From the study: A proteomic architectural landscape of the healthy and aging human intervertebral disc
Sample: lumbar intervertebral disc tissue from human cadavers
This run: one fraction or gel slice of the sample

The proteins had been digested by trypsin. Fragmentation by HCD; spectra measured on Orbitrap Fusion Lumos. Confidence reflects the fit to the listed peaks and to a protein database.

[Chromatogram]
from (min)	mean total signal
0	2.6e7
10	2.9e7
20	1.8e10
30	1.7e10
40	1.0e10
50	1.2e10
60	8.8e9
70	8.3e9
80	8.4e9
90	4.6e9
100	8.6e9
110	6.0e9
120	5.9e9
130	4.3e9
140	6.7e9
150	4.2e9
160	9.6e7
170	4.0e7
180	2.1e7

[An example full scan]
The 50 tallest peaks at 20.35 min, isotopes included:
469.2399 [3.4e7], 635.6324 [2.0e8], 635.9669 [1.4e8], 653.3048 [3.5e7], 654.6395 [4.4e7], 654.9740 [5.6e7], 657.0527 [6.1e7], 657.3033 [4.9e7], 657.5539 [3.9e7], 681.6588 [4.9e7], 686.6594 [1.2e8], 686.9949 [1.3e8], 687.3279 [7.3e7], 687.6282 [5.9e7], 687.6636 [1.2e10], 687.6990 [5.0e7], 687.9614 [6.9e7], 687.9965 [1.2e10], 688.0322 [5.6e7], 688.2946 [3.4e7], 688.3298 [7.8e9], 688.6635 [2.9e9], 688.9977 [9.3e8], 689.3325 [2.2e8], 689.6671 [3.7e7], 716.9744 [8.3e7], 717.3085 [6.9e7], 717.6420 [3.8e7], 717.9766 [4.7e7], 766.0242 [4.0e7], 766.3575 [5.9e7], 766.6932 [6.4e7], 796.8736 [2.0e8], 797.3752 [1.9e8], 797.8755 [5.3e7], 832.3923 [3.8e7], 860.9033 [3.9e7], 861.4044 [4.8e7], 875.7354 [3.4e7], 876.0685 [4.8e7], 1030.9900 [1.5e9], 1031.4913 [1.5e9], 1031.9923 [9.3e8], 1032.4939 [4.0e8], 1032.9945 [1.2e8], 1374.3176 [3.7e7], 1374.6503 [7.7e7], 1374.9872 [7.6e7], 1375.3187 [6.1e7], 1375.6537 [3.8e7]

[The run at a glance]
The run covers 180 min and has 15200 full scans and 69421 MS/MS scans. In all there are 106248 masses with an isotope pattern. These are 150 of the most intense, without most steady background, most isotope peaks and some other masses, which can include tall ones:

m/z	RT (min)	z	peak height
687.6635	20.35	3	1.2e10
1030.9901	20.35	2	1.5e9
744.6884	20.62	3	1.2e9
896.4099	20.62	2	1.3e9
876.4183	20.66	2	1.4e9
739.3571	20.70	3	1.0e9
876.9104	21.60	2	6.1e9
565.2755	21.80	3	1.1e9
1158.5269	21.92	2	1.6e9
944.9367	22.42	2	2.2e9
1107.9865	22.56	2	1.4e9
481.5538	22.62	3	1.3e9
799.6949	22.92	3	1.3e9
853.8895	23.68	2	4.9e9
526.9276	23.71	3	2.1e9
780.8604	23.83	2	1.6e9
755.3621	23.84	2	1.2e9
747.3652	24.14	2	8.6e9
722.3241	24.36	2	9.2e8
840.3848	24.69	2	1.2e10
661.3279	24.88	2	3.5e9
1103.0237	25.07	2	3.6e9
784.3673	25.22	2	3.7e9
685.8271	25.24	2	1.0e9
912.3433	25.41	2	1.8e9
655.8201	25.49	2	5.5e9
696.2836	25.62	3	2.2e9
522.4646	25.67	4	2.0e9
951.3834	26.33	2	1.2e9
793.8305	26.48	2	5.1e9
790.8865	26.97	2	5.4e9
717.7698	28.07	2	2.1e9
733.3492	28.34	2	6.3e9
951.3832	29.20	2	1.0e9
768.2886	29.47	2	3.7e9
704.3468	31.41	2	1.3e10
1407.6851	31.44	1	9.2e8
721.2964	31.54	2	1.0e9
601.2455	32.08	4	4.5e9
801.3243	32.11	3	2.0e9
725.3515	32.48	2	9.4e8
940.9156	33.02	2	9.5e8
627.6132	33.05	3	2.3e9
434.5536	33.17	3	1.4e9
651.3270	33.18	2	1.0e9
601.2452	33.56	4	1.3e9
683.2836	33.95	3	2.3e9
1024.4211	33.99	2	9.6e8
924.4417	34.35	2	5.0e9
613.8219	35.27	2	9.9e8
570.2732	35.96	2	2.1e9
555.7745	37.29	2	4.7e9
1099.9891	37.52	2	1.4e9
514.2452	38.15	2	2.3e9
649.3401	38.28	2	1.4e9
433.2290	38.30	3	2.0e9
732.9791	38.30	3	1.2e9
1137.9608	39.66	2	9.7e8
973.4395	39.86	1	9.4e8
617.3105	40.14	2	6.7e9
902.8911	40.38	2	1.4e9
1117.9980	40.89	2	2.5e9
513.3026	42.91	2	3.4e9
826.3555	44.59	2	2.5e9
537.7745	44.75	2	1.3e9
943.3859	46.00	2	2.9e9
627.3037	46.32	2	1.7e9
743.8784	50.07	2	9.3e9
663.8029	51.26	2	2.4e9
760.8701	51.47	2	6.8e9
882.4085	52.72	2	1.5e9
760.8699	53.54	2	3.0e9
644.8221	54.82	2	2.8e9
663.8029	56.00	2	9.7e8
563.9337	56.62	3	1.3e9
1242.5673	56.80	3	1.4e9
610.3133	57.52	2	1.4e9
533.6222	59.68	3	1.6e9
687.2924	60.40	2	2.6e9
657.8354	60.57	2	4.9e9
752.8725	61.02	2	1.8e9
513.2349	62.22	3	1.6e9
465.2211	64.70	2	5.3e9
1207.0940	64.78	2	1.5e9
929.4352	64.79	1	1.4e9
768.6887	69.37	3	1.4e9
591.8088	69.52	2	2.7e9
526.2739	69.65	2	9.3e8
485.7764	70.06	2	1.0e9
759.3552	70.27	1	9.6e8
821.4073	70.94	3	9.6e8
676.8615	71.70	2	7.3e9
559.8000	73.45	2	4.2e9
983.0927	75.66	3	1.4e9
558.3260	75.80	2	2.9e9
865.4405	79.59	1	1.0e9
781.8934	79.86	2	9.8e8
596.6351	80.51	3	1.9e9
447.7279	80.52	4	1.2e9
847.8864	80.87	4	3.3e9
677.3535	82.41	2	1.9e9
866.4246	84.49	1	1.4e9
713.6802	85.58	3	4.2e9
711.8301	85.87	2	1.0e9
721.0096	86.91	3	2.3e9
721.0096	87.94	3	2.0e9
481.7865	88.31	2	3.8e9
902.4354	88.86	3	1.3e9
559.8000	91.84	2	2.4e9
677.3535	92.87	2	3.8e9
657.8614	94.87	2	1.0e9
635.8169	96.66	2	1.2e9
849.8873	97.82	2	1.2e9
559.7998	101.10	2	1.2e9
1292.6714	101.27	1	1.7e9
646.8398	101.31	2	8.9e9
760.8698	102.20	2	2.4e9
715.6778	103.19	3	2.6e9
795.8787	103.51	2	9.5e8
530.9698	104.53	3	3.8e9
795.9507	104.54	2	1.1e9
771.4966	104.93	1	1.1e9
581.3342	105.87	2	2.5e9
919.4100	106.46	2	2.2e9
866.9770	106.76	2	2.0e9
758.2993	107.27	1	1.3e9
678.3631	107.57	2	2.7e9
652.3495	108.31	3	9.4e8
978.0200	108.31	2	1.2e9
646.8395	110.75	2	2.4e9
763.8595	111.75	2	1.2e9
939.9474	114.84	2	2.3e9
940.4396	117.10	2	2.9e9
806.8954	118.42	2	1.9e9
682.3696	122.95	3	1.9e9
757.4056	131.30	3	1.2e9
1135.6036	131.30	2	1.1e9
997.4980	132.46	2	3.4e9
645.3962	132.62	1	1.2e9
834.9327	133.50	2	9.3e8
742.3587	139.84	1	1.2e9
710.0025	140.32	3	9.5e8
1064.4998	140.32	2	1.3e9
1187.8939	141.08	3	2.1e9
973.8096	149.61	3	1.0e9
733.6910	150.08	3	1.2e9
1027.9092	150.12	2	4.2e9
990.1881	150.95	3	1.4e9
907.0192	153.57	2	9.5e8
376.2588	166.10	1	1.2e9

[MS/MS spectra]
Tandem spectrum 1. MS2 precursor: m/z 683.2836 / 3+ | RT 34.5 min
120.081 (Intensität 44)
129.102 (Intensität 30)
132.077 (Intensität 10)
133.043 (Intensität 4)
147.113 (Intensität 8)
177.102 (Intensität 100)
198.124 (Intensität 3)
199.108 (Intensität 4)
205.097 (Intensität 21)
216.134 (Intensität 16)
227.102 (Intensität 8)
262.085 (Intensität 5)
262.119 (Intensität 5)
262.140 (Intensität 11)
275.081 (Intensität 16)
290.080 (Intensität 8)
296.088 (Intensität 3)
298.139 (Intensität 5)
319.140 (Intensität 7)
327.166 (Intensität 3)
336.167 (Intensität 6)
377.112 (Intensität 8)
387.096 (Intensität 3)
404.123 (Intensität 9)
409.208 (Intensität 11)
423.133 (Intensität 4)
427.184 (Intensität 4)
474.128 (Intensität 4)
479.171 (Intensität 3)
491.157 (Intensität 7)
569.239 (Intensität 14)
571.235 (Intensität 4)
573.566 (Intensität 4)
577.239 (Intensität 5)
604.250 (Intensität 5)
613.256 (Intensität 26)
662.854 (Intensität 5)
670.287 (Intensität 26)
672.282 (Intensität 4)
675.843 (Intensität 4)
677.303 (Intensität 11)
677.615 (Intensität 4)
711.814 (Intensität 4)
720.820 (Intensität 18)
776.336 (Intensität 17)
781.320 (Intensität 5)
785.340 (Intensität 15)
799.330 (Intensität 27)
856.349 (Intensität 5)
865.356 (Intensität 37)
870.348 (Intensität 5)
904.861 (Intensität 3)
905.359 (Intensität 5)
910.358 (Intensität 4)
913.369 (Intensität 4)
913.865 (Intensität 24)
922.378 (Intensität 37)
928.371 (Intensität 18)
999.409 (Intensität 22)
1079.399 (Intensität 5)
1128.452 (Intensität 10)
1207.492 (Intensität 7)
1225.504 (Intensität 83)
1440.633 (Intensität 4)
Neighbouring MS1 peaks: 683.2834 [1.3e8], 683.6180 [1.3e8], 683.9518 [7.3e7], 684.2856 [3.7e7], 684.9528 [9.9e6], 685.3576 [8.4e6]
Fragment matches: y1 (147.11), y2 (262.14), y3 (409.21), y4 (569.24), y5 (670.29), y6 (799.33), y7 (928.37), y8 (999.41), y9 (1128.45), y10 (1225.50), y10^2 (613.26), y11^2 (677.30), y12 (1440.63), y12^2 (720.82), y13^2 (785.34), y14^2 (865.36), y14^3 (577.24), y15^2 (922.38), b2 (205.10), b3 (319.14), b4 (479.17), y1-H2O (129.10), y6-H2O (781.32), y7-H2O (910.36), y10-H2O (1207.49), y10-H2O^2 (604.25), y12-H2O^2 (711.81), y13-H2O^2 (776.34), y14-H2O^2 (856.35), y15-H2O^2 (913.37), y15-NH3^2 (913.87), a2 (177.10), precursor-NH3^3 (677.62), int(SK-H2O) (198.12), int(PE-CO) (199.11), int(SK) (216.13), int(PE) (227.10), int(TC[Carbamidomethyl]) (262.09), int(FN) (262.12), int(NC[Carbamidomethyl]) (275.08), int(C[Carbamidomethyl]E) (290.08), int(PEA) (298.14), int(C[Carbamidomethyl]ES) (377.11), int(NC[Carbamidomethyl]E) (404.12), int(C[Carbamidomethyl]FD) (423.13), int(PEAE) (427.18), int(NC[Carbamidomethyl]ES) (491.16), immonium F (120.08), immonium C(cam) (133.04)
Best candidate: GFNC[Carbamidomethyl]ESKPEAEETC[Carbamidomethyl]FDK
Confidence: very high
Competing matches: none

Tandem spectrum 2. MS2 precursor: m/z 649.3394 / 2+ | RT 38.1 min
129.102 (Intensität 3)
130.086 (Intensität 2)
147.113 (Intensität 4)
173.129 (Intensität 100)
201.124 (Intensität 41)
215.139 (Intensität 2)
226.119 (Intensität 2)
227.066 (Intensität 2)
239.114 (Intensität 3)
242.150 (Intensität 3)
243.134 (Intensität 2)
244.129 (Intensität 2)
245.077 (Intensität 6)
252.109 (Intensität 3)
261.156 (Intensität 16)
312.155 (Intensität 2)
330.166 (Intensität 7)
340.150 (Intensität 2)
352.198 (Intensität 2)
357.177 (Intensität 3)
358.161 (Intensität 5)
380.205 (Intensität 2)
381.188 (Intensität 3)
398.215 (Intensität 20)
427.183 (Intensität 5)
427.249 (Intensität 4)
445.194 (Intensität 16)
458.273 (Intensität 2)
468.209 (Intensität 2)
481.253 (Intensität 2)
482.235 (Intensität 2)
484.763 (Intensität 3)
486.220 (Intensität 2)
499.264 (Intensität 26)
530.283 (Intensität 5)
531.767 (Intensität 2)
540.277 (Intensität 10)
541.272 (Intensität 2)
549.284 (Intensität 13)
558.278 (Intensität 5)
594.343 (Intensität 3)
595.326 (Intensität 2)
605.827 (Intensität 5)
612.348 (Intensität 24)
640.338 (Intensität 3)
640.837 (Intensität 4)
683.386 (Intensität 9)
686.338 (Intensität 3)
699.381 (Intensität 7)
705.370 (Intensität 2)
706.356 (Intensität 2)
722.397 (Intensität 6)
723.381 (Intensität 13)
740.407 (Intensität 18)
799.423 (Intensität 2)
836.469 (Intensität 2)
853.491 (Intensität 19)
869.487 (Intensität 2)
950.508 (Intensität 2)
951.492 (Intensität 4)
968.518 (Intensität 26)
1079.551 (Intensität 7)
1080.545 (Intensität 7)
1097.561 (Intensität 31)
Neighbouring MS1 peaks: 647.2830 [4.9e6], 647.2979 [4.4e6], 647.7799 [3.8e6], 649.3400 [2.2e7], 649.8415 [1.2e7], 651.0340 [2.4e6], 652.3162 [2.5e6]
Fragment matches: y1 (147.11), y2 (261.16), y3 (398.22), y4 (499.26), y5 (612.35), y6 (740.41), y7 (853.49), y7^2 (427.25), y8 (968.52), y8^2 (484.76), y9 (1097.56), y9^2 (549.28), y10^2 (605.83), b2 (201.12), b3 (330.17), b4 (445.19), b5 (558.28), b6 (686.34), b7 (799.42), y1-H2O (129.10), y1-NH3 (130.09), y2-NH3 (244.13), y3-H2O (380.21), y3-NH3 (381.19), y4-H2O (481.25), y4-NH3 (482.24), y5-H2O (594.34), y5-NH3 (595.33), y6-H2O (722.40), y6-NH3 (723.38), y7-NH3 (836.47), y8-H2O (950.51), y8-NH3 (951.49), y9-H2O (1079.55), b3-H2O (312.16), b4-H2O (427.18), a2 (173.13), a5 (530.28), precursor-H2O^2 (640.34), int(LT) (215.14), int(ED-H2O) (227.07), int(TH) (239.11), int(LQ) (242.15), int(LE) (243.13), int(ED) (245.08), int(HN) (252.11), int(LED-H2O) (340.15), int(LTH) (352.20), int(DLQ) (357.18), int(LED) (358.16), int(EDLQ) (486.22), precursor-H2O^2+i (640.84), y9-H2O+i (1080.55)
Best candidate: SLEDLQLTHNK
Confidence: very high
Competing matches: none

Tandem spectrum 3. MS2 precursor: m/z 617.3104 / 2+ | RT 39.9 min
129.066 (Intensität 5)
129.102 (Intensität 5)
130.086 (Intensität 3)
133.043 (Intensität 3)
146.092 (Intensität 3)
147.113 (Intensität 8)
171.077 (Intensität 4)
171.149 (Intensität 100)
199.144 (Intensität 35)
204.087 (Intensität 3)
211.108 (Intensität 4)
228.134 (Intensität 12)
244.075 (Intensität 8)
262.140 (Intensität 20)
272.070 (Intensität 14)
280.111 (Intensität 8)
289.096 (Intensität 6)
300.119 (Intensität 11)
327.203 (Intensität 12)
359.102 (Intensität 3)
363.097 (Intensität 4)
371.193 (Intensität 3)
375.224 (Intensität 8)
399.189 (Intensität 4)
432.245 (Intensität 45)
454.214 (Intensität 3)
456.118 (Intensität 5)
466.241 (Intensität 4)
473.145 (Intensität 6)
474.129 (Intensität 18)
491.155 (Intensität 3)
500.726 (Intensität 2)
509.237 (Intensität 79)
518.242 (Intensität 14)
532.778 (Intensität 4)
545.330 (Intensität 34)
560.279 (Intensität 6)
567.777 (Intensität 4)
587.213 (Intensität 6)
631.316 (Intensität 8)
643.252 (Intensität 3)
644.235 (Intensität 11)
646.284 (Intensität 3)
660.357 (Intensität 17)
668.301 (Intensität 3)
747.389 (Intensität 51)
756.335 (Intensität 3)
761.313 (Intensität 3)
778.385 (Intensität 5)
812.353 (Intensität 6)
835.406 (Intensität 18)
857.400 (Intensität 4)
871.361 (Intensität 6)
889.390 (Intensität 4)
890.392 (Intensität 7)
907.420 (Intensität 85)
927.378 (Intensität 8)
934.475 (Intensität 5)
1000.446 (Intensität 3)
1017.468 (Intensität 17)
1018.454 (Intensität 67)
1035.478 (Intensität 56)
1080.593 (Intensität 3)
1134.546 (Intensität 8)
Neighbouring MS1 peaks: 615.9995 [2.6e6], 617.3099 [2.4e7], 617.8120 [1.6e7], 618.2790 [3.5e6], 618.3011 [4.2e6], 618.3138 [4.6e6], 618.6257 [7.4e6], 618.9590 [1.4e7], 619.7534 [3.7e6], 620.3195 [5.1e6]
Fragment matches: y1 (147.11), y2 (262.14), y3 (375.22), y4 (432.25), y5 (545.33), y6 (660.36), y7 (747.39), y8 (907.42), y8^2 (454.21), y9 (1035.48), y9^2 (518.24), y10 (1134.55), y10^2 (567.78), b2 (199.14), b3 (327.20), y1-H2O (129.10), y1-NH3 (130.09), y8-NH3 (890.39), y9-H2O (1017.47), y9-NH3 (1018.45), y9-H2O^2 (509.24), a2 (171.15), int(VQ) (228.13), int(QC[Carbamidomethyl]) (289.10), int(C[Carbamidomethyl]SD) (363.10), int(QC[Carbamidomethyl]SD) (491.16), immonium C(cam) (133.04)
Best candidate: VVQC[Carbamidomethyl]SDLGLDK
Confidence: very high
Competing matches: none

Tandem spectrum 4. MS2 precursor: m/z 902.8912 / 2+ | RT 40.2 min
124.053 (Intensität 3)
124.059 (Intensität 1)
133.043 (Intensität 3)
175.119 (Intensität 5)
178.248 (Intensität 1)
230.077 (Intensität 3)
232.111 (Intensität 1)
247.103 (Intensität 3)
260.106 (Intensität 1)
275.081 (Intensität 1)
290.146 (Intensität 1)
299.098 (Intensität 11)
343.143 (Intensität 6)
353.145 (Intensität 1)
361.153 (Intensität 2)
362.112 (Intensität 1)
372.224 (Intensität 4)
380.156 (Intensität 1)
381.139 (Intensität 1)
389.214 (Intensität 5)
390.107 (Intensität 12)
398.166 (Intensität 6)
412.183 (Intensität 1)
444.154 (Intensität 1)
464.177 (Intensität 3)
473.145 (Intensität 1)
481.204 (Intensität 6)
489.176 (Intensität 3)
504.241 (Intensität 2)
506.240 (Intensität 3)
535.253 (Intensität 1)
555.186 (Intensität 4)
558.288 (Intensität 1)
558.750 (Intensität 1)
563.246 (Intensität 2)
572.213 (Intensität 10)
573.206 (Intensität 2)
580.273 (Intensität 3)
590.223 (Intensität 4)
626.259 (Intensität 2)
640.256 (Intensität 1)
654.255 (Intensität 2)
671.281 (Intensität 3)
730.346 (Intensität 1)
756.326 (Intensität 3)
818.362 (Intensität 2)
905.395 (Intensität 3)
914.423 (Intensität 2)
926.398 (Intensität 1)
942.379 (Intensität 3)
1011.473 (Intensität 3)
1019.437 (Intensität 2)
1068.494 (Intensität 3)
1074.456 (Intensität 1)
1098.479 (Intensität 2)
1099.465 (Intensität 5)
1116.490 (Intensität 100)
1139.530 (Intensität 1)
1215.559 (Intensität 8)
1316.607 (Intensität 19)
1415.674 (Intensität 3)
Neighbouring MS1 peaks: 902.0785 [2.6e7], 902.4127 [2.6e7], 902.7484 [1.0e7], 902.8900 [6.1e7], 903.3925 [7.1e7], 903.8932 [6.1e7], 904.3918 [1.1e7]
Fragment matches: y1 (175.12), y2 (290.15), y3 (389.21), y4 (504.24), y7 (818.36), y8 (905.40), y9 (1019.44), y10 (1116.49), y10^2 (558.75), y11 (1215.56), y12 (1316.61), y13 (1415.67), b2 (230.08), b3 (390.11), b4 (489.18), b5 (590.22), y10-H2O (1098.48), y10-NH3 (1099.47), b5-H2O (572.21), b6-H2O (671.28), a3 (362.11), int(C[Carbamidomethyl]V-CO) (232.11), int(C[Carbamidomethyl]V) (260.11), int(NC[Carbamidomethyl]) (275.08), int(C[Carbamidomethyl]VT-H2O) (343.14), int(C[Carbamidomethyl]VT) (361.15), immonium C(cam) (133.04)
Best candidate: DNC[Carbamidomethyl]VTVPNSGQEDVDR
Confidence: very high
Competing matches: none

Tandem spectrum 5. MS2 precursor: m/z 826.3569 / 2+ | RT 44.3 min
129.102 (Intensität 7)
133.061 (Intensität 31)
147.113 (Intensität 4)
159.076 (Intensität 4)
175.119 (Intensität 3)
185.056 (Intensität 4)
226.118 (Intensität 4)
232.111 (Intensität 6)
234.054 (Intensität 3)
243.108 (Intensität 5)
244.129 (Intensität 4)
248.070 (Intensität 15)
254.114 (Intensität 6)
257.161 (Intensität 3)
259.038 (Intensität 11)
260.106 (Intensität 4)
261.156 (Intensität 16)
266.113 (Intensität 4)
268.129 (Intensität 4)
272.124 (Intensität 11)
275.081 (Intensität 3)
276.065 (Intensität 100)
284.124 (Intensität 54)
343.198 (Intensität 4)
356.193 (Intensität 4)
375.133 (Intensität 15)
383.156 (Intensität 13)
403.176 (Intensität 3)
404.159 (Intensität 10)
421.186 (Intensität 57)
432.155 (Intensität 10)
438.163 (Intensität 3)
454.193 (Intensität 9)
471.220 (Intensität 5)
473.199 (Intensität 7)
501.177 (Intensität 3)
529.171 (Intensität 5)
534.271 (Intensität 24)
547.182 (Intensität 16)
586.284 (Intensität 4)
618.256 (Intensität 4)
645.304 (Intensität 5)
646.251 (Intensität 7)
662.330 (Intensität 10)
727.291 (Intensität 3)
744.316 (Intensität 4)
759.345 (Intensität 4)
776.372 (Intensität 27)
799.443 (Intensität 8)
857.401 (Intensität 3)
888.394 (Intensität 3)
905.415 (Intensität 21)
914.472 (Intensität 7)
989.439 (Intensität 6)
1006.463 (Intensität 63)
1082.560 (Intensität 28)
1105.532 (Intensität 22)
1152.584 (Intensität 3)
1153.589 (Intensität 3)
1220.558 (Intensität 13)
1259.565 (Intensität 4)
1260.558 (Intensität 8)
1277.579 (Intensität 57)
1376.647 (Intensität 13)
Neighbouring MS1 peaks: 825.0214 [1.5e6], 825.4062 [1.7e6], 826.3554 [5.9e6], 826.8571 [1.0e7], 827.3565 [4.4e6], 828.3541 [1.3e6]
Fragment matches: y1 (147.11), y2 (261.16), y3 (421.19), y4 (534.27), y5 (662.33), y6 (776.37), y7 (905.42), y8 (1006.46), y9 (1105.53), y10 (1220.56), y11 (1277.58), y12 (1376.65), b2 (276.07), b3 (375.13), b4 (432.16), b5 (547.18), b6 (646.25), y1-H2O (129.10), y2-NH3 (244.13), y3-H2O (403.18), y3-NH3 (404.16), y5-NH3 (645.30), y6-NH3 (759.35), y7-NH3 (888.39), y8-NH3 (989.44), y11-H2O (1259.57), y11-NH3 (1260.56), b5-H2O (529.17), a2 (248.07), a6 (618.26), int(C[Carbamidomethyl]V-CO) (232.11), int(NQ) (243.11), int(C[Carbamidomethyl]V) (260.11), int(VGD) (272.12), int(C[Carbamidomethyl]N) (275.08), int(NQI) (356.19), int(TENQ) (473.20)
Best candidate: DC[Carbamidomethyl]VGDVTENQIC[Carbamidomethyl]NK
Confidence: very high
Competing matches: none

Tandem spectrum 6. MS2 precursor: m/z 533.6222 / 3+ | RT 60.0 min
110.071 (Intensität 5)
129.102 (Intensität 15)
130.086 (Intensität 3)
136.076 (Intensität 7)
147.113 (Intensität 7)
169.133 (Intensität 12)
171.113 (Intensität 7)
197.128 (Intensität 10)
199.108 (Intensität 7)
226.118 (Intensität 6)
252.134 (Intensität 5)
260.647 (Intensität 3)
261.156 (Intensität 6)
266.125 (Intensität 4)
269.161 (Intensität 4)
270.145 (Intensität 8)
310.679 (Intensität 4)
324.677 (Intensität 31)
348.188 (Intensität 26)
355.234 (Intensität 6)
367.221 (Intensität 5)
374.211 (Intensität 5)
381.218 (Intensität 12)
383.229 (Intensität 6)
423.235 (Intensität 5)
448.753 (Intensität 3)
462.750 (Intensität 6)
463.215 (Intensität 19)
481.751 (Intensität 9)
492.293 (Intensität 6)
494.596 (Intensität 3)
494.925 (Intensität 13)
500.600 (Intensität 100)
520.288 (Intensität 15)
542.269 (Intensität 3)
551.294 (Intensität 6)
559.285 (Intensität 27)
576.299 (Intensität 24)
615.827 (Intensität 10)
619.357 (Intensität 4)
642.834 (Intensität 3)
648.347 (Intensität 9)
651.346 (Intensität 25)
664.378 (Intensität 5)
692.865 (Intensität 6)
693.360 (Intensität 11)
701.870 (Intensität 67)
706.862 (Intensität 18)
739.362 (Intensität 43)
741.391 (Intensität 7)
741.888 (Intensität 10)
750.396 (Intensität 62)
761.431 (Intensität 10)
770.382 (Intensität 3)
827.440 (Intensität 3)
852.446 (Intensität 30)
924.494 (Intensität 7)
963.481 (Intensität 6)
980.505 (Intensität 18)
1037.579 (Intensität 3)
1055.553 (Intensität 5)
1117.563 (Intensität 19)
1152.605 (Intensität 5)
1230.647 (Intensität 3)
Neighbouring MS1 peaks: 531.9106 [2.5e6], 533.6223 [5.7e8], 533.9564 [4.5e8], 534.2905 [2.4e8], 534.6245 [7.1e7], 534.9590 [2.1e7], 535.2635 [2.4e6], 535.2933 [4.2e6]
Fragment matches: y1 (147.11), y2 (261.16), y3 (348.19), y4 (463.22), y5 (576.30), y6 (739.36), y7 (852.45), y8 (980.51), y9 (1117.56), y9^2 (559.29), y10 (1230.65), y10^2 (615.83), y11^2 (651.35), y12^2 (701.87), y13^2 (750.40), y13^3 (500.60), b2 (197.13), b6 (619.36), b7^2 (374.21), y1-H2O (129.10), y1-NH3 (130.09), y8-NH3 (963.48), y8-H2O^2 (481.75), y11-NH3^2 (642.83), y12-H2O^2 (692.87), y12-NH3^2 (693.36), y13-H2O^2 (741.39), y13-NH3^2 (741.89), a2 (169.13), int(PT-CO) (171.11), int(PT) (199.11), int(PTA-H2O) (252.13), int(HQ) (266.13), int(PTA) (270.15), int(PTAI) (383.23), int(TAIH) (423.24), int(IHQL) (492.29), int(PTAIH) (520.29), int(HQLY) (542.27), int(PTAIHQ) (648.35), immonium H (110.07), immonium Y (136.08)
Best candidate: VPTAIHQLYLDSNK
Confidence: very high
Competing matches: none

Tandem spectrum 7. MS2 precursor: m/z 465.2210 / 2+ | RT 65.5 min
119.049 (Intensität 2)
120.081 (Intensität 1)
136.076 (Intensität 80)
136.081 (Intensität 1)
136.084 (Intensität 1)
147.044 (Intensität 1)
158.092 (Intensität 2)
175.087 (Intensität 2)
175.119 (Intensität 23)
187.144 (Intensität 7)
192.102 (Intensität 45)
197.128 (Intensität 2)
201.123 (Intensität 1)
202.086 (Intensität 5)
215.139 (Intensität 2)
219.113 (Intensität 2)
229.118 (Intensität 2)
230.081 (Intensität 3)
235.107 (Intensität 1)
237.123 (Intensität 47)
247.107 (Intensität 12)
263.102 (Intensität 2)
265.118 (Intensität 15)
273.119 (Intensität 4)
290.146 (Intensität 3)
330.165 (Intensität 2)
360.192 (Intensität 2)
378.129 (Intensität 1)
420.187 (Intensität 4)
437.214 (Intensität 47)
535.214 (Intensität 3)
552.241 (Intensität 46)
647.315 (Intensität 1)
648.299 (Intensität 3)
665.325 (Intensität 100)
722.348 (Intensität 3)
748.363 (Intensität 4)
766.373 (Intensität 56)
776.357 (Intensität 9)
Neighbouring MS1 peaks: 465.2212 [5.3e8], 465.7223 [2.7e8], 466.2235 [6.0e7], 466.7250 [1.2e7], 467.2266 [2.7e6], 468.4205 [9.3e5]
Fragment matches: y1 (175.12), y2 (290.15), y3 (437.21), y4 (552.24), y5 (665.33), y6 (766.37), b2 (265.12), y1-NH3 (158.09), y2-NH3 (273.12), y3-NH3 (420.19), y4-NH3 (535.21), y5-H2O (647.32), y5-NH3 (648.30), y6-H2O (748.36), b2-H2O (247.11), b3-H2O (360.19), a2 (237.12), int(TL-CO) (187.14), int(TL-H2O) (197.13), int(LD-CO) (201.12), int(TL) (215.14), int(LD) (229.12), int(DF-CO) (235.11), int(DF) (263.10), int(TLD) (330.17), int(DFD) (378.13), immonium F (120.08), immonium Y (136.08)
Best candidate: YTLDFDR
Confidence: very high
Competing matches: none

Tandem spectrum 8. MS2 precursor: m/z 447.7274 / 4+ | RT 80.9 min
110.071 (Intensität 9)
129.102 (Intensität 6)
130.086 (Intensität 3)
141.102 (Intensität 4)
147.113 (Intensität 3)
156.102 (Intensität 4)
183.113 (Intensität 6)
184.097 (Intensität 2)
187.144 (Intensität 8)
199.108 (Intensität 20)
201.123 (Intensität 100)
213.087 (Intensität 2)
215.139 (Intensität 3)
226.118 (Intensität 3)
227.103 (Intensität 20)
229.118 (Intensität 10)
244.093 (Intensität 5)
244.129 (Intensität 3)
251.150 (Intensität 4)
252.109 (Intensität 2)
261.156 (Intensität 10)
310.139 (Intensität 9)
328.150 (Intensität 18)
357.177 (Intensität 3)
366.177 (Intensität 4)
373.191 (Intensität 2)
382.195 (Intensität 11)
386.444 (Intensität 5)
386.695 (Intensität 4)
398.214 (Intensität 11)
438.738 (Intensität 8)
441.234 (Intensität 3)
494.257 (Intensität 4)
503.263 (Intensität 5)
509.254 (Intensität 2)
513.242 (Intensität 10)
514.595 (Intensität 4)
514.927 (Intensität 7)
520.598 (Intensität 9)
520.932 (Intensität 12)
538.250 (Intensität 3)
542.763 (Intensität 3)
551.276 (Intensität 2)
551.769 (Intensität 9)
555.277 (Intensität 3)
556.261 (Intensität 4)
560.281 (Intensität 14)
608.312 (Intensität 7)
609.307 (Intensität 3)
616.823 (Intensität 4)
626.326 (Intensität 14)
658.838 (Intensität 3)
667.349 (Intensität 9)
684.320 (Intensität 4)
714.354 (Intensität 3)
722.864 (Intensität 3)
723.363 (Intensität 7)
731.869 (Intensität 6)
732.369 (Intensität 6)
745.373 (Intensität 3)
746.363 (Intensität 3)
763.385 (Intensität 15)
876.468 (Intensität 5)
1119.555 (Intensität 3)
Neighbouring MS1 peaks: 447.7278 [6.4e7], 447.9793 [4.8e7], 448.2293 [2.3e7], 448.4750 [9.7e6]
Fragment matches: y1 (147.11), y2 (261.16), y3 (398.21), y4 (513.24), y5 (626.33), y6 (763.39), y6^2 (382.20), y7 (876.47), y7^2 (438.74), y8^2 (503.26), y9 (1119.56), y9^2 (560.28), y10^2 (616.82), y11^2 (667.35), y12^2 (731.87), y13^3 (520.60), b2 (229.12), b5 (556.26), y1-H2O (129.10), y1-NH3 (130.09), y2-NH3 (244.13), y5-H2O (608.31), y6-H2O (745.37), y6-NH3 (746.36), y6-H2O^2 (373.19), y8-H2O^2 (494.26), y9-H2O^2 (551.28), y9-NH3^2 (551.77), y11-NH3^2 (658.84), y12-H2O^2 (722.86), b5-H2O (538.25), a2 (201.12), int(TL-CO) (187.14), int(PE-CO) (199.11), int(TL) (215.14), int(PE) (227.10), int(NE) (244.09), int(LH) (251.15), int(HN) (252.11), int(PET-H2O) (310.14), int(PET) (328.15), int(LNE) (357.18), int(HLD) (366.18), int(LPET) (441.23), int(PETLN) (555.28), int(PETLNE) (684.32), immonium H (110.07), y13^3+i (520.93), y12^2+i (732.37)
Best candidate: DLPETLNELHLDHNK
Confidence: very high
Competing matches: none

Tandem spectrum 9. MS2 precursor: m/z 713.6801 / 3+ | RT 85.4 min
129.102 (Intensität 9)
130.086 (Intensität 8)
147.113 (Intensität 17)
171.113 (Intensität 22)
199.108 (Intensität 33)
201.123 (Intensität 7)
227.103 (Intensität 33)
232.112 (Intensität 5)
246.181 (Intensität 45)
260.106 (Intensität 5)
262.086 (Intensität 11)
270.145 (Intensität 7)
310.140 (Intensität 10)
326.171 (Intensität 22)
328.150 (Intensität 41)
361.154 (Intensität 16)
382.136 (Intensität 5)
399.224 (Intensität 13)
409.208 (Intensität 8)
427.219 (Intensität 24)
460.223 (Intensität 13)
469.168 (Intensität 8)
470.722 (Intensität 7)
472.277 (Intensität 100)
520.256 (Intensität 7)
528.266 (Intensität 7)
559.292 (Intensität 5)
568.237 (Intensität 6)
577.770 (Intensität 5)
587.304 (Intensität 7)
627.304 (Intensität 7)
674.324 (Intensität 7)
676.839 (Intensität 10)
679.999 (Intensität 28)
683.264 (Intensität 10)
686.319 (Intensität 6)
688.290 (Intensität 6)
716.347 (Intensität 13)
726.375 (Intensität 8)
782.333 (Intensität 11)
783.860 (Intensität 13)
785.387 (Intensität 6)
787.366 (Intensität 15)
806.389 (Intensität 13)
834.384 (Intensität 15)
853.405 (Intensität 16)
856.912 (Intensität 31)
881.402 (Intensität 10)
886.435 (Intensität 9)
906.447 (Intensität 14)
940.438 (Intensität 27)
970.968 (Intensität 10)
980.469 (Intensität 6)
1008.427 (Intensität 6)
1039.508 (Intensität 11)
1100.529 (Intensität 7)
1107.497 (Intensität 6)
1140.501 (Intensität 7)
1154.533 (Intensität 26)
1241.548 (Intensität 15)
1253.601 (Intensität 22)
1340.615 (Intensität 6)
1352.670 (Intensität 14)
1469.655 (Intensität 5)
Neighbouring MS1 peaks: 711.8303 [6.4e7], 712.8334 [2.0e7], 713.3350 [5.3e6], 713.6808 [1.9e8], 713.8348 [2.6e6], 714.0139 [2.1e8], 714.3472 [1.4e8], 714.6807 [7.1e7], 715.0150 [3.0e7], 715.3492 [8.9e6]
Fragment matches: y1 (147.11), y2 (246.18), y4 (472.28), y5 (587.30), y6 (716.35), y7 (853.41), y8 (940.44), y8^2 (470.72), y9 (1039.51), y9^2 (520.26), y10 (1154.53), y10^2 (577.77), y11 (1253.60), y11^2 (627.30), y12 (1352.67), y12^2 (676.84), y13^2 (726.38), y14^2 (806.39), y15^2 (856.91), y16^2 (906.45), y17^2 (970.97), y18^3 (680.00), b2 (199.11), b3 (328.15), b4 (427.22), b5 (528.27), b7 (787.37), b8 (886.44), b10 (1100.53), b15^2 (834.38), y1-H2O (129.10), y1-NH3 (130.09), b3-H2O (310.14), b4-H2O (409.21), a2 (171.11), a4 (399.22), int(VT) (201.12), int(PE) (227.10), int(C[Carbamidomethyl]V-CO) (232.11), int(C[Carbamidomethyl]V) (260.11), int(TC[Carbamidomethyl]) (262.09), int(PEV) (326.17), int(VTC[Carbamidomethyl]) (361.15), int(HED) (382.14), int(VTC[Carbamidomethyl]V) (460.22), int(SHED) (469.17), int(PEVTC[Carbamidomethyl]V) (686.32)
Best candidate: TPEVTC[Carbamidomethyl]VVVDVSHEDPEVK
Confidence: very high
Competing matches: none

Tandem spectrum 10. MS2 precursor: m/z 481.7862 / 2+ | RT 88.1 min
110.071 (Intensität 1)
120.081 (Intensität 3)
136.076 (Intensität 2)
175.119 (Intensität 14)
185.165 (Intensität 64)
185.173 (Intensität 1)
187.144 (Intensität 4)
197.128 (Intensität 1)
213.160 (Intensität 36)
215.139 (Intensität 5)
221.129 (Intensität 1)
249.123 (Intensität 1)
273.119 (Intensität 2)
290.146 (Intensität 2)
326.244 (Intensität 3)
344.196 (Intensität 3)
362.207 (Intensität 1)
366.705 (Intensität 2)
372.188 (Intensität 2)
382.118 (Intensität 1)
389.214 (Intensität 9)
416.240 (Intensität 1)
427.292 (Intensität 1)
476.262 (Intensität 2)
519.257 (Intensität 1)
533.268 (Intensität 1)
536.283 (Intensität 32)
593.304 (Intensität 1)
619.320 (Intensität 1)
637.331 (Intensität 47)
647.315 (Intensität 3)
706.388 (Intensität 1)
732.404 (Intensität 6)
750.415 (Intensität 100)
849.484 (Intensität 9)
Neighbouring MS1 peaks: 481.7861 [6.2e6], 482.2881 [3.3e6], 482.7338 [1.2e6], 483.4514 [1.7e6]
Fragment matches: y1 (175.12), y2 (290.15), y3 (389.21), y4 (536.28), y5 (637.33), y6 (750.42), y7 (849.48), b2 (213.16), b3 (326.24), b4 (427.29), y2-NH3 (273.12), y3-NH3 (372.19), y4-NH3 (519.26), y5-H2O (619.32), y6-H2O (732.40), y6-H2O^2 (366.71), y7-H2O^2 (416.24), a2 (185.17), int(LT-CO) (187.14), int(LT-H2O) (197.13), int(LT) (215.14), int(TF-CO) (221.13), int(TF) (249.12), int(LTF-H2O) (344.20), int(LTF) (362.21), immonium F (120.08)
Best candidate: LVLTFVDR
Confidence: very high
Competing matches: none

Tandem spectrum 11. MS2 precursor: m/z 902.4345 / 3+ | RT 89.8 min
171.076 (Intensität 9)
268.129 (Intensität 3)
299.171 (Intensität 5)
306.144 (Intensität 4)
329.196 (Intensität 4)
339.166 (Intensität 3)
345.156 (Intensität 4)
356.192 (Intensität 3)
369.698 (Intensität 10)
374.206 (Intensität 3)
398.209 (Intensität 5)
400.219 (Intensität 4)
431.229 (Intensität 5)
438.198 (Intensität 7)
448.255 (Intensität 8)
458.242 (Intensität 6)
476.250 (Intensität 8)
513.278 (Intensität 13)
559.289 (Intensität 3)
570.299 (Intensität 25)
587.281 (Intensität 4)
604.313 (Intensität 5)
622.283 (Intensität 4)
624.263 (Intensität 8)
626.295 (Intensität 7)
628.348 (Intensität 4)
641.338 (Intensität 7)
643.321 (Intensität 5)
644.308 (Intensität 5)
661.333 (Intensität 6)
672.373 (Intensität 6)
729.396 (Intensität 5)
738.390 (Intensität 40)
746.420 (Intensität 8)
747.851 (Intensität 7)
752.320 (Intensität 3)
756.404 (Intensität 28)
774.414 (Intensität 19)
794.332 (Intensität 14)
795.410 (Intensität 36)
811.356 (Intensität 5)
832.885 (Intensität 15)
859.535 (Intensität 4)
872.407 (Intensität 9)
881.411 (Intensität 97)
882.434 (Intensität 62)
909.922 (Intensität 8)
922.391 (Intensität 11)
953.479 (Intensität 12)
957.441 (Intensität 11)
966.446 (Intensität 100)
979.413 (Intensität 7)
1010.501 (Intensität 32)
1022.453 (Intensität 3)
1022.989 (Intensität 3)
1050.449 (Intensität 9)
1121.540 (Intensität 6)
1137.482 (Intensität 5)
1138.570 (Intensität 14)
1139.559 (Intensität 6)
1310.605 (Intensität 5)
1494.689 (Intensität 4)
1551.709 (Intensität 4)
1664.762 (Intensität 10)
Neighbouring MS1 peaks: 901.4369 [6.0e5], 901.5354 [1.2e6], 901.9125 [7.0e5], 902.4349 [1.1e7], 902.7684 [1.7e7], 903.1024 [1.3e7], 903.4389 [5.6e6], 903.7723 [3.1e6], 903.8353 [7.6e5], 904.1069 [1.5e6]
Fragment matches: y3 (329.20), y5 (513.28), y6 (570.30), y7 (641.34), y8 (738.39), y8^2 (369.70), y9 (795.41), y9^2 (398.21), y10 (882.43), y11 (953.48), y12 (1010.50), y13 (1138.57), y15 (1310.61), y17 (1494.69), y17^2 (747.85), y18 (1551.71), y19 (1664.76), y19^2 (832.89), y20^2 (881.41), y21^2 (909.92), y22^2 (966.45), y23^2 (1022.99), b3 (306.14), b5 (476.25), b6 (604.31), b7 (661.33), b8 (774.41), y13-NH3 (1121.54), y20-H2O^2 (872.41), y22-H2O^2 (957.44), b4-H2O (345.16), b5-H2O (458.24), b6-NH3 (587.28), b7-H2O (643.32), b7-NH3 (644.31), b8-H2O (756.40), a5 (448.26), a8 (746.42), int(P[Oxidation]G) (171.08), int(P[Oxidation]GP) (268.13), int(GLQ) (299.17), int(PSGP) (339.17), int(GLQG) (356.19), int(TGLQ) (400.22), int(P[Oxidation]GPP[Oxidation]G) (438.20)
Best candidate: GFTGLQGLP[Oxidation]GPP[Oxidation]GPSGDQGASGPAGPSGPR
Confidence: high
Competing matches: none

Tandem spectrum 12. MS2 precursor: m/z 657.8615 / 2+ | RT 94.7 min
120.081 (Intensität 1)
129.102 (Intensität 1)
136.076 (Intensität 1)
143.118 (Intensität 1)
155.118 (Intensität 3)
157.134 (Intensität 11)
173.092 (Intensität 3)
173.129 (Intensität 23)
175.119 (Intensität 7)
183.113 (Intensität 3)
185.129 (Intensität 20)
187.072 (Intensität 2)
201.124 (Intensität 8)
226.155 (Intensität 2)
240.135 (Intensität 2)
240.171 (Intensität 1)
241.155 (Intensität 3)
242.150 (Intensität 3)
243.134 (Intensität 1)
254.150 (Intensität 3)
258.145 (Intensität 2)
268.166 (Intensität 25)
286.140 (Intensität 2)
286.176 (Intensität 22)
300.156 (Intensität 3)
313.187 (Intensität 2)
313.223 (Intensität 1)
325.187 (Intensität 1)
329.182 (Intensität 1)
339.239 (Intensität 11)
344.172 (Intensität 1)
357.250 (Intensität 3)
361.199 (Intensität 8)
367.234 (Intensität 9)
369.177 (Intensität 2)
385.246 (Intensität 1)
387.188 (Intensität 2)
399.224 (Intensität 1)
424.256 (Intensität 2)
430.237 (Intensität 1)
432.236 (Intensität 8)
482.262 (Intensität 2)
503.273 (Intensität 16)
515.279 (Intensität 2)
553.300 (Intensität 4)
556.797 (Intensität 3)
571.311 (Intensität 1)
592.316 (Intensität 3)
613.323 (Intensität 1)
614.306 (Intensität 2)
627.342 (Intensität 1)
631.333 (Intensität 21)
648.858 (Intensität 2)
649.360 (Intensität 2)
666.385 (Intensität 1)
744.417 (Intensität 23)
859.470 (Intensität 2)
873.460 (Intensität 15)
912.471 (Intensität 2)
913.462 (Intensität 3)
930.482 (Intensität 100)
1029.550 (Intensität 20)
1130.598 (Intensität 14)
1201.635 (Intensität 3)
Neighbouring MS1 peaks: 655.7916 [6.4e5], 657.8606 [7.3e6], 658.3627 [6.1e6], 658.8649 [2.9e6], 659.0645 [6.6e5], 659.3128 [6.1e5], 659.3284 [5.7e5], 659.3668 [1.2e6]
Fragment matches: y1 (175.12), y2 (361.20), y3 (432.24), y4 (503.27), y5 (631.33), y6 (744.42), y7 (873.46), y8 (930.48), y9 (1029.55), y9^2 (515.28), y10 (1130.60), y11 (1201.64), b2 (185.13), b3 (286.18), b4 (385.25), b6 (571.31), y2-NH3 (344.17), y5-NH3 (614.31), y8-H2O (912.47), y8-NH3 (913.46), y10-H2O^2 (556.80), y11-H2O^2 (592.32), b3-H2O (268.17), b4-H2O (367.23), b5-H2O (424.26), b6-H2O (553.30), b7-H2O (666.39), a2 (157.13), a4 (357.25), precursor-H2O^2 (648.86), int(AT) (173.09), int(TV-CO) (173.13), int(TV-H2O) (183.11), int(GE) (187.07), int(TV) (201.12), int(TVG-H2O) (240.14), int(LQ) (242.15), int(EL) (243.13), int(TVG) (258.15), int(VGE) (286.14), int(GEL) (300.16), int(LQA) (313.19), int(ATVG) (329.18), int(TVGE) (387.19), int(VGEL) (399.22), precursor-H2O^2+i (649.36)
Best candidate: LATVGELQAAWR
Confidence: very high
Competing matches: none

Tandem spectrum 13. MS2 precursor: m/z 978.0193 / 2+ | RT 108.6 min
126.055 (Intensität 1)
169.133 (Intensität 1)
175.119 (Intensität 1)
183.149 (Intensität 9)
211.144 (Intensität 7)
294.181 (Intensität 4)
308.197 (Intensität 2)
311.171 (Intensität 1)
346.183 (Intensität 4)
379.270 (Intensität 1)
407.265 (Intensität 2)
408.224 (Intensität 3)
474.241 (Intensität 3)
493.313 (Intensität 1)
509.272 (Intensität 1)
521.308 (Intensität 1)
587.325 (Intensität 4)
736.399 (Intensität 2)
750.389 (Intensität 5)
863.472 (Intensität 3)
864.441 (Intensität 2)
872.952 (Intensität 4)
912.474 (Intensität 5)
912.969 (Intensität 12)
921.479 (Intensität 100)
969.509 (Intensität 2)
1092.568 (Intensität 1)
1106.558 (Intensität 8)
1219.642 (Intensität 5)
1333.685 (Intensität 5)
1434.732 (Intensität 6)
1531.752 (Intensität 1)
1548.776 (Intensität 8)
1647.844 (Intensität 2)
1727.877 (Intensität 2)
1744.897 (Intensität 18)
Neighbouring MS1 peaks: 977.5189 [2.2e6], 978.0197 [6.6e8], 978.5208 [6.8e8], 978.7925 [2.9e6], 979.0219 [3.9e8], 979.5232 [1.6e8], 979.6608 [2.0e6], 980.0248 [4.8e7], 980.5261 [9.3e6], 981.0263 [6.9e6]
Fragment matches: y1 (175.12), y3 (346.18), y4 (474.24), y5 (587.33), y6 (750.39), y7 (863.47), y9 (1106.56), y10 (1219.64), y11 (1333.69), y12 (1434.73), y13 (1548.78), y14 (1647.84), y15 (1744.90), y15^2 (872.95), y16^2 (921.48), b2 (211.14), b3 (308.20), b4 (407.27), b5 (521.31), b7 (736.40), b10 (1092.57), y13-NH3 (1531.75), y15-NH3 (1727.88), y15-NH3^2 (864.44), y16-H2O^2 (912.47), y16-NH3^2 (912.97), a2 (183.15), a4 (379.27), a5 (493.31), precursor-NH3^2 (969.51), int(PPV) (294.18), int(PVN) (311.17), int(PPVN) (408.22), int(PPVNT) (509.27)
Best candidate: IPPVNTNLENLYLQGNR
Confidence: very high
Competing matches: none

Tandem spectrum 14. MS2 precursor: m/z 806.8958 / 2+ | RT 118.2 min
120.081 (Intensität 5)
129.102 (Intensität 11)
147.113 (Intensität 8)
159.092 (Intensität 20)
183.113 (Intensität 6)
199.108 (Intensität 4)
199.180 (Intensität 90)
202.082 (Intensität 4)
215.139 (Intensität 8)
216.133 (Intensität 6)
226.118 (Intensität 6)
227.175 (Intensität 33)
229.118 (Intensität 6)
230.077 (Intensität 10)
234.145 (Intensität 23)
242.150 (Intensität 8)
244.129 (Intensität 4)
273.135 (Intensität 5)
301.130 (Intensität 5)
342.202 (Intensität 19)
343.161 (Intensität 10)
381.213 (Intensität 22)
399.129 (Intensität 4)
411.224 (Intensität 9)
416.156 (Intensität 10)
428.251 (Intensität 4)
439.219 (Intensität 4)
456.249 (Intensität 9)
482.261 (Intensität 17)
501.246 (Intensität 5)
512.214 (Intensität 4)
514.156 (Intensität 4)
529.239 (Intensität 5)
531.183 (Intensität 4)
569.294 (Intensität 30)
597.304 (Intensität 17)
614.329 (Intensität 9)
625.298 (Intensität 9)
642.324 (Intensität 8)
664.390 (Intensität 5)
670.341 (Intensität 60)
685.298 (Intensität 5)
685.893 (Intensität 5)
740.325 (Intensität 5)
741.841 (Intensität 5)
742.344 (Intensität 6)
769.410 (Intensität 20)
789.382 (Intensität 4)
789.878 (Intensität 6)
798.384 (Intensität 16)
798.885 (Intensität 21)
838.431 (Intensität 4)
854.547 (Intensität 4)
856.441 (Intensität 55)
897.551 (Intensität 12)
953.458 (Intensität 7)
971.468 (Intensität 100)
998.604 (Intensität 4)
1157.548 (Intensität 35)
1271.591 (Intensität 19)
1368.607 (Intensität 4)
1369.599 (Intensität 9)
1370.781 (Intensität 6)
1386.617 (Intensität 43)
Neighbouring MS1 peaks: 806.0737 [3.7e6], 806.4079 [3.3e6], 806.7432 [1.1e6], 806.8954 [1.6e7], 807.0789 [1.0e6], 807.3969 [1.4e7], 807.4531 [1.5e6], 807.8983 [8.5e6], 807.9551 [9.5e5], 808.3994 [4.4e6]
Fragment matches: y1 (147.11), y2 (234.15), y3 (381.21), y4 (482.26), y5 (569.29), y6 (670.34), y7 (769.41), y8 (856.44), y9 (971.47), y10 (1157.55), y11 (1271.59), y12 (1386.62), b2 (227.18), b3 (342.20), b4 (456.25), b5 (642.32), y1-H2O (129.10), y2-H2O (216.13), y8-H2O (838.43), y9-H2O (953.46), y12-H2O (1368.61), y12-NH3 (1369.60), y12-NH3^2 (685.30), y13-NH3^2 (741.84), b4-NH3 (439.22), b5-NH3 (625.30), b6-NH3 (740.33), a2 (199.18), a4 (428.25), a5 (614.33), precursor-NH3^2 (798.38), int(DN-CO) (202.08), int(LD) (229.12), int(DN) (230.08), int(NW-CO) (273.14), int(NW) (301.13), int(LDN) (343.16), int(DNW) (416.16), int(LDNW) (529.24), int(DNWD) (531.18), immonium F (120.08), immonium W (159.09), y13-NH3^2+i (742.34), precursor-NH3^2+i (798.89)
Best candidate: LLDNWDSVTSTFSK
Confidence: very high
Competing matches: none

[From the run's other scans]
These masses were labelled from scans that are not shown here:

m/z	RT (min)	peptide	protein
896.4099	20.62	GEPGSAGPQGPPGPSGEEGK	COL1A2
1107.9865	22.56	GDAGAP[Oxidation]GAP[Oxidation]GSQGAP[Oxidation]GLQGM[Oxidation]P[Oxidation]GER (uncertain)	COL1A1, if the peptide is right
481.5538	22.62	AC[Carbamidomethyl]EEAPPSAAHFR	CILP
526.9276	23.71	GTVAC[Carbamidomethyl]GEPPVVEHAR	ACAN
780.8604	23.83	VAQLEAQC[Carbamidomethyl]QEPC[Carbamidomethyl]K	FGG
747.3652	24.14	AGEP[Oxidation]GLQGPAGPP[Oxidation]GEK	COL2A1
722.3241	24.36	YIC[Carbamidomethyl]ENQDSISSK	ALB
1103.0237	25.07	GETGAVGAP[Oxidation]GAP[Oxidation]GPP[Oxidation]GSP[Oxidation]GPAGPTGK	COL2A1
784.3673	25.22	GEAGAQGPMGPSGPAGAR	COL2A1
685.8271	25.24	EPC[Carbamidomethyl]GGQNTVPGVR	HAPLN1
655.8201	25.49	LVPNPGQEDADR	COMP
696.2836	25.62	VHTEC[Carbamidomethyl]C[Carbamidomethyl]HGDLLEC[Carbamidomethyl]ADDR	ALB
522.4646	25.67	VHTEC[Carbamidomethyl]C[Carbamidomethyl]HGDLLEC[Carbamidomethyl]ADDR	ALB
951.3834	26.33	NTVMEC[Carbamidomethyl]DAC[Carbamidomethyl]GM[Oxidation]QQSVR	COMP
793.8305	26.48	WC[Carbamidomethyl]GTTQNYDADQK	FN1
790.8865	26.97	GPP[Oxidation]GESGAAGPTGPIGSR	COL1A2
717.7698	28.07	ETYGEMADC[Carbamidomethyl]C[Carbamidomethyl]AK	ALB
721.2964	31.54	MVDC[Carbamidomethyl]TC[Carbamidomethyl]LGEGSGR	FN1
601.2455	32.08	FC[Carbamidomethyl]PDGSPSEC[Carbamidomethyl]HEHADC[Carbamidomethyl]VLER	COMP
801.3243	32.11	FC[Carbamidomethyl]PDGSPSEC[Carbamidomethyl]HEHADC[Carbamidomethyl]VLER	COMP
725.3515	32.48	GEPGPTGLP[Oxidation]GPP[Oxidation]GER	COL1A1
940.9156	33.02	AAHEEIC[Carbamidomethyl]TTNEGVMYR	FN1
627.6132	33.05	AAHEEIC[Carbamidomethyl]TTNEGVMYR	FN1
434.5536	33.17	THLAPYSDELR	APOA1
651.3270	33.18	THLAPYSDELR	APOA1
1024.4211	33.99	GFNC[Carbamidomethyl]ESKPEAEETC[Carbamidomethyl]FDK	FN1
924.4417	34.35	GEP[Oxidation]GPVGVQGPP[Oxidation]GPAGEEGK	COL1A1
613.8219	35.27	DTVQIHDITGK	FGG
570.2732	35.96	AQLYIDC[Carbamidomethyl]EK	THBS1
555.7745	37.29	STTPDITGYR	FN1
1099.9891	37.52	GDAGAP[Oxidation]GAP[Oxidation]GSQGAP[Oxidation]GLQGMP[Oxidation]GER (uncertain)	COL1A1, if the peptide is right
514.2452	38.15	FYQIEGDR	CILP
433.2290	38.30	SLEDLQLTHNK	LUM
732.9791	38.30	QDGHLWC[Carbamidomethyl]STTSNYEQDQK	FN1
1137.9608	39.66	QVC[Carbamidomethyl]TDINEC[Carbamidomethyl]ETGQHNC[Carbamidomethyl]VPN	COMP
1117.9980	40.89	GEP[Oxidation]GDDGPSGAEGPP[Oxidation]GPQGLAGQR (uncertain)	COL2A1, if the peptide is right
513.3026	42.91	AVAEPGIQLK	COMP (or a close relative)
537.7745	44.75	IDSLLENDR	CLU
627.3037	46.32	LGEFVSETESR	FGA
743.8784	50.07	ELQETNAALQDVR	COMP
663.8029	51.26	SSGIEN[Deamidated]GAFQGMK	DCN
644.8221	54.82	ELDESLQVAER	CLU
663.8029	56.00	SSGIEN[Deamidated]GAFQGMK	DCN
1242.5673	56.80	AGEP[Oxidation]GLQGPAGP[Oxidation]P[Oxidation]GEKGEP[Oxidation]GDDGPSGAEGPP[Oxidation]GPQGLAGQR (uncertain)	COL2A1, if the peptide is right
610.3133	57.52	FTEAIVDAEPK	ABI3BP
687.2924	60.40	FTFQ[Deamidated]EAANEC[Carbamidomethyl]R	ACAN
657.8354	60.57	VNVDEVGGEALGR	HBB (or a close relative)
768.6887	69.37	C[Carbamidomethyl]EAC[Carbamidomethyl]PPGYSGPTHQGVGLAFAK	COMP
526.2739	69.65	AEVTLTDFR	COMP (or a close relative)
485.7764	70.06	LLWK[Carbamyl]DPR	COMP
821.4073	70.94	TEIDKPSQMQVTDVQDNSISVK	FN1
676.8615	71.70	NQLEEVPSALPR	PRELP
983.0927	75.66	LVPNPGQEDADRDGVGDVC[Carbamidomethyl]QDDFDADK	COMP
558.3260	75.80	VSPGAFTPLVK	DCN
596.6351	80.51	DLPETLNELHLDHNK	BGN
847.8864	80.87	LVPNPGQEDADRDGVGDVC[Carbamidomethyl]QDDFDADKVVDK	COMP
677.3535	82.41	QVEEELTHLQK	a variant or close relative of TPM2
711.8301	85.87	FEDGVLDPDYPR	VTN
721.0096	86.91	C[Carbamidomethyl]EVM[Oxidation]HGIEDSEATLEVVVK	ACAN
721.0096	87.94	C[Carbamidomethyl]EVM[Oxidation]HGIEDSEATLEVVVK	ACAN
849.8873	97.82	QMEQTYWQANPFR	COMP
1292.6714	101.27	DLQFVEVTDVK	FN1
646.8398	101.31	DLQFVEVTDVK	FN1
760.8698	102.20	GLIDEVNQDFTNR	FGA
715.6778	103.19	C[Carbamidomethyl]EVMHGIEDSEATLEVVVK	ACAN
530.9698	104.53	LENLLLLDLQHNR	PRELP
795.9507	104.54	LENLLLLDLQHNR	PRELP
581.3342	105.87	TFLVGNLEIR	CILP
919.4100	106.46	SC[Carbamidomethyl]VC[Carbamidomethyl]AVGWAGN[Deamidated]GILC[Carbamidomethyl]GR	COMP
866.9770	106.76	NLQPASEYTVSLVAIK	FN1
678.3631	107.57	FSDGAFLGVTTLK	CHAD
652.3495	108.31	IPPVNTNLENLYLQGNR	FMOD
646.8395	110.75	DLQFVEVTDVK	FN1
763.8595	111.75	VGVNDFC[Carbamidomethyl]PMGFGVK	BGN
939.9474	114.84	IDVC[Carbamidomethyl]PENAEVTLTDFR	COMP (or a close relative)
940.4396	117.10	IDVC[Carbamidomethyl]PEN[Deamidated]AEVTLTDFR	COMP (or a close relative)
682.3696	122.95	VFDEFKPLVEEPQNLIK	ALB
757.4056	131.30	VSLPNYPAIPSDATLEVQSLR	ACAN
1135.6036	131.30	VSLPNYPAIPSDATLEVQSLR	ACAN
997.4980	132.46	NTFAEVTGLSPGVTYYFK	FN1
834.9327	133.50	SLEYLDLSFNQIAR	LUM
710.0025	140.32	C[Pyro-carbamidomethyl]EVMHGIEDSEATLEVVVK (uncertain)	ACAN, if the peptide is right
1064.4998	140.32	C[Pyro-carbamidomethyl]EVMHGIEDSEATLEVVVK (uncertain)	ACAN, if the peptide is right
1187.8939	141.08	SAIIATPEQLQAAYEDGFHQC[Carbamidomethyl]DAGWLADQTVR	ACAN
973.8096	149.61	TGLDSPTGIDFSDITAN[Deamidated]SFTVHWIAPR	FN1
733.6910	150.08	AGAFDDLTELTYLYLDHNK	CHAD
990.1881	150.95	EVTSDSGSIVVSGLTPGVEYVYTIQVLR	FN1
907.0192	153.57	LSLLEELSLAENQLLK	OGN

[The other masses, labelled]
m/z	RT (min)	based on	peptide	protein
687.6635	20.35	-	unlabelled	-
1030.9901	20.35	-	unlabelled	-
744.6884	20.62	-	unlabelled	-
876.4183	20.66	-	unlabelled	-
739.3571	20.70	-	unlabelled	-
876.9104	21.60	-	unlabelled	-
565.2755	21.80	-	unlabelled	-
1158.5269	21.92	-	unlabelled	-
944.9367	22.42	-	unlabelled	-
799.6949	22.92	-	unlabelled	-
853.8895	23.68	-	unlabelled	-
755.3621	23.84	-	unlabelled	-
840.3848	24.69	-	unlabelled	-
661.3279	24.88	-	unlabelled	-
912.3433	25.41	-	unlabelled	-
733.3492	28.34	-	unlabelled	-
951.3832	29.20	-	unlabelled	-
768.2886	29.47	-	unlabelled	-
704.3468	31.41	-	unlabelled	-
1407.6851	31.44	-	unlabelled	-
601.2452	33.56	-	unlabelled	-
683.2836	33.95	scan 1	GFNC[Carbamidomethyl]ESKPEAEETC[Carbamidomethyl]FDK	FN1
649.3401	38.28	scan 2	SLEDLQLTHNK	LUM
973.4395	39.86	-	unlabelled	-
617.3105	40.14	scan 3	VVQC[Carbamidomethyl]SDLGLDK	DCN
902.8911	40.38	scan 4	DNC[Carbamidomethyl]VTVPNSGQEDVDR	COMP
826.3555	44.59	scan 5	DC[Carbamidomethyl]VGDVTENQIC[Carbamidomethyl]NK	THBS1
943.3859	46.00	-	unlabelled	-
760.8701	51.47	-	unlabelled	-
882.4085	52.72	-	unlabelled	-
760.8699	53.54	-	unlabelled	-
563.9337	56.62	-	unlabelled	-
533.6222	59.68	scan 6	VPTAIHQLYLDSNK	PRELP
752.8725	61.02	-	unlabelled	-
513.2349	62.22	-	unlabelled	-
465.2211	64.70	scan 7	YTLDFDR	ACAN
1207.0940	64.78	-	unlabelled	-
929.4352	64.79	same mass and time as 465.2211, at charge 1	YTLDFDR	ACAN
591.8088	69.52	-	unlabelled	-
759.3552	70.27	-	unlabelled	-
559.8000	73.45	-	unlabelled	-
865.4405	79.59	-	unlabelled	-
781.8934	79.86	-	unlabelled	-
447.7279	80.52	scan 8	DLPETLNELHLDHNK	BGN
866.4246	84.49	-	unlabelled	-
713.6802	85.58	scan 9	TPEVTC[Carbamidomethyl]VVVDVSHEDPEVK	Immunoglobulin gamma-1 heavy chain (P0DOX5) (or a close relative)
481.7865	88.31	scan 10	LVLTFVDR	CILP
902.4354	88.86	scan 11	GFTGLQGLP[Oxidation]GPP[Oxidation]GPSGDQGASGPAGPSGPR	COL2A1
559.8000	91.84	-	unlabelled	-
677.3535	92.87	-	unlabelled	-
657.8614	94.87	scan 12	LATVGELQAAWR	VCAN
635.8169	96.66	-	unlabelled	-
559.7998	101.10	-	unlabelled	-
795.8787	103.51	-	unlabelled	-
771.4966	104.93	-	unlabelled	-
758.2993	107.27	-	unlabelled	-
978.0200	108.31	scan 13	IPPVNTNLENLYLQGNR	FMOD
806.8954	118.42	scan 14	LLDNWDSVTSTFSK	APOA1
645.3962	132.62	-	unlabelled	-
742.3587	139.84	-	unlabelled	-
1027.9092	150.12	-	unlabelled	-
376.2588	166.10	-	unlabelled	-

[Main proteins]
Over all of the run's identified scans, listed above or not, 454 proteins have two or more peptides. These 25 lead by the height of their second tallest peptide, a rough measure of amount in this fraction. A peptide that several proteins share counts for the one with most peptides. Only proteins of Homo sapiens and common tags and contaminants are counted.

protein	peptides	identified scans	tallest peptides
Cartilage oligomeric matrix protein (COMP, P49747)	180	969	9.3e9 5.5e9 4.5e9
Aggrecan core protein (ACAN, P16112)	157	1014	6.1e9 5.3e9 2.6e9
Fibronectin (FN1, P02751)	343	1564	8.9e9 5.1e9 4.7e9
Clusterin (CLU, P10909)	87	575	6.1e9 4.6e9 2.8e9
Prolargin (PRELP, P51888)	73	369	7.3e9 3.8e9 1.6e9
Collagen alpha-1(II) chain (COL2A1, P02458)	53	224	8.6e9 3.7e9 3.6e9
Decorin (DCN, P07585)	74	537	6.7e9 2.9e9 2.4e9
Thrombospondin-1 (THBS1, P07996)	105	409	5.0e9 2.9e9 2.5e9
Hemoglobin subunit beta (HBB, P68871)	19	101	4.9e9 2.7e9 1.7e9
Cartilage intermediate layer protein 1 (CILP, O75339)	127	468	3.8e9 2.5e9 2.3e9
Albumin (ALB, P02768)	121	367	2.2e9 2.1e9 1.9e9
Fibrinogen alpha chain (FGA, P02671)	39	129	2.4e9 1.7e9 1.9e8
Collagen alpha-1(I) chain (COL1A1, P02452)	37	103	5.0e9 1.7e9 1.4e9
Chondroadherin (CHAD, O15335)	42	159	2.7e9 1.5e9 1.2e9
Apolipoprotein A-I (APOA1, P02647)	42	146	1.9e9 1.4e9 8.6e8
Collagen alpha-2(I) chain (COL1A2, P08123)	48	101	5.4e9 1.3e9 7.3e8
Biglycan (BGN, P21810)	61	417	1.9e9 1.2e9 4.1e8
Vitronectin (VTN, P04004)	35	70	1.4e9 1.0e9 5.9e8
Fibrinogen gamma chain (FGG, P02679)	57	137	1.6e9 9.9e8 6.8e8
Lumican (LUM, P51884)	44	241	2.0e9 9.3e8 7.2e8
Fibromodulin (FMOD, Q06828)	50	263	1.2e9 9.0e8 8.3e8
Versican core protein (VCAN, P13611)	24	67	1.0e9 7.5e8 9.9e7
Serotransferrin (TF, P02787)	52	116	7.8e8 7.4e8 5.2e8
Hemoglobin subunit alpha (HBA1, P69905)	22	94	3.6e9 6.6e8 4.1e8
Cartilage intermediate layer protein 2 (CILP2, Q8IUL8)	63	211	5.9e8 5.2e8 5.1e8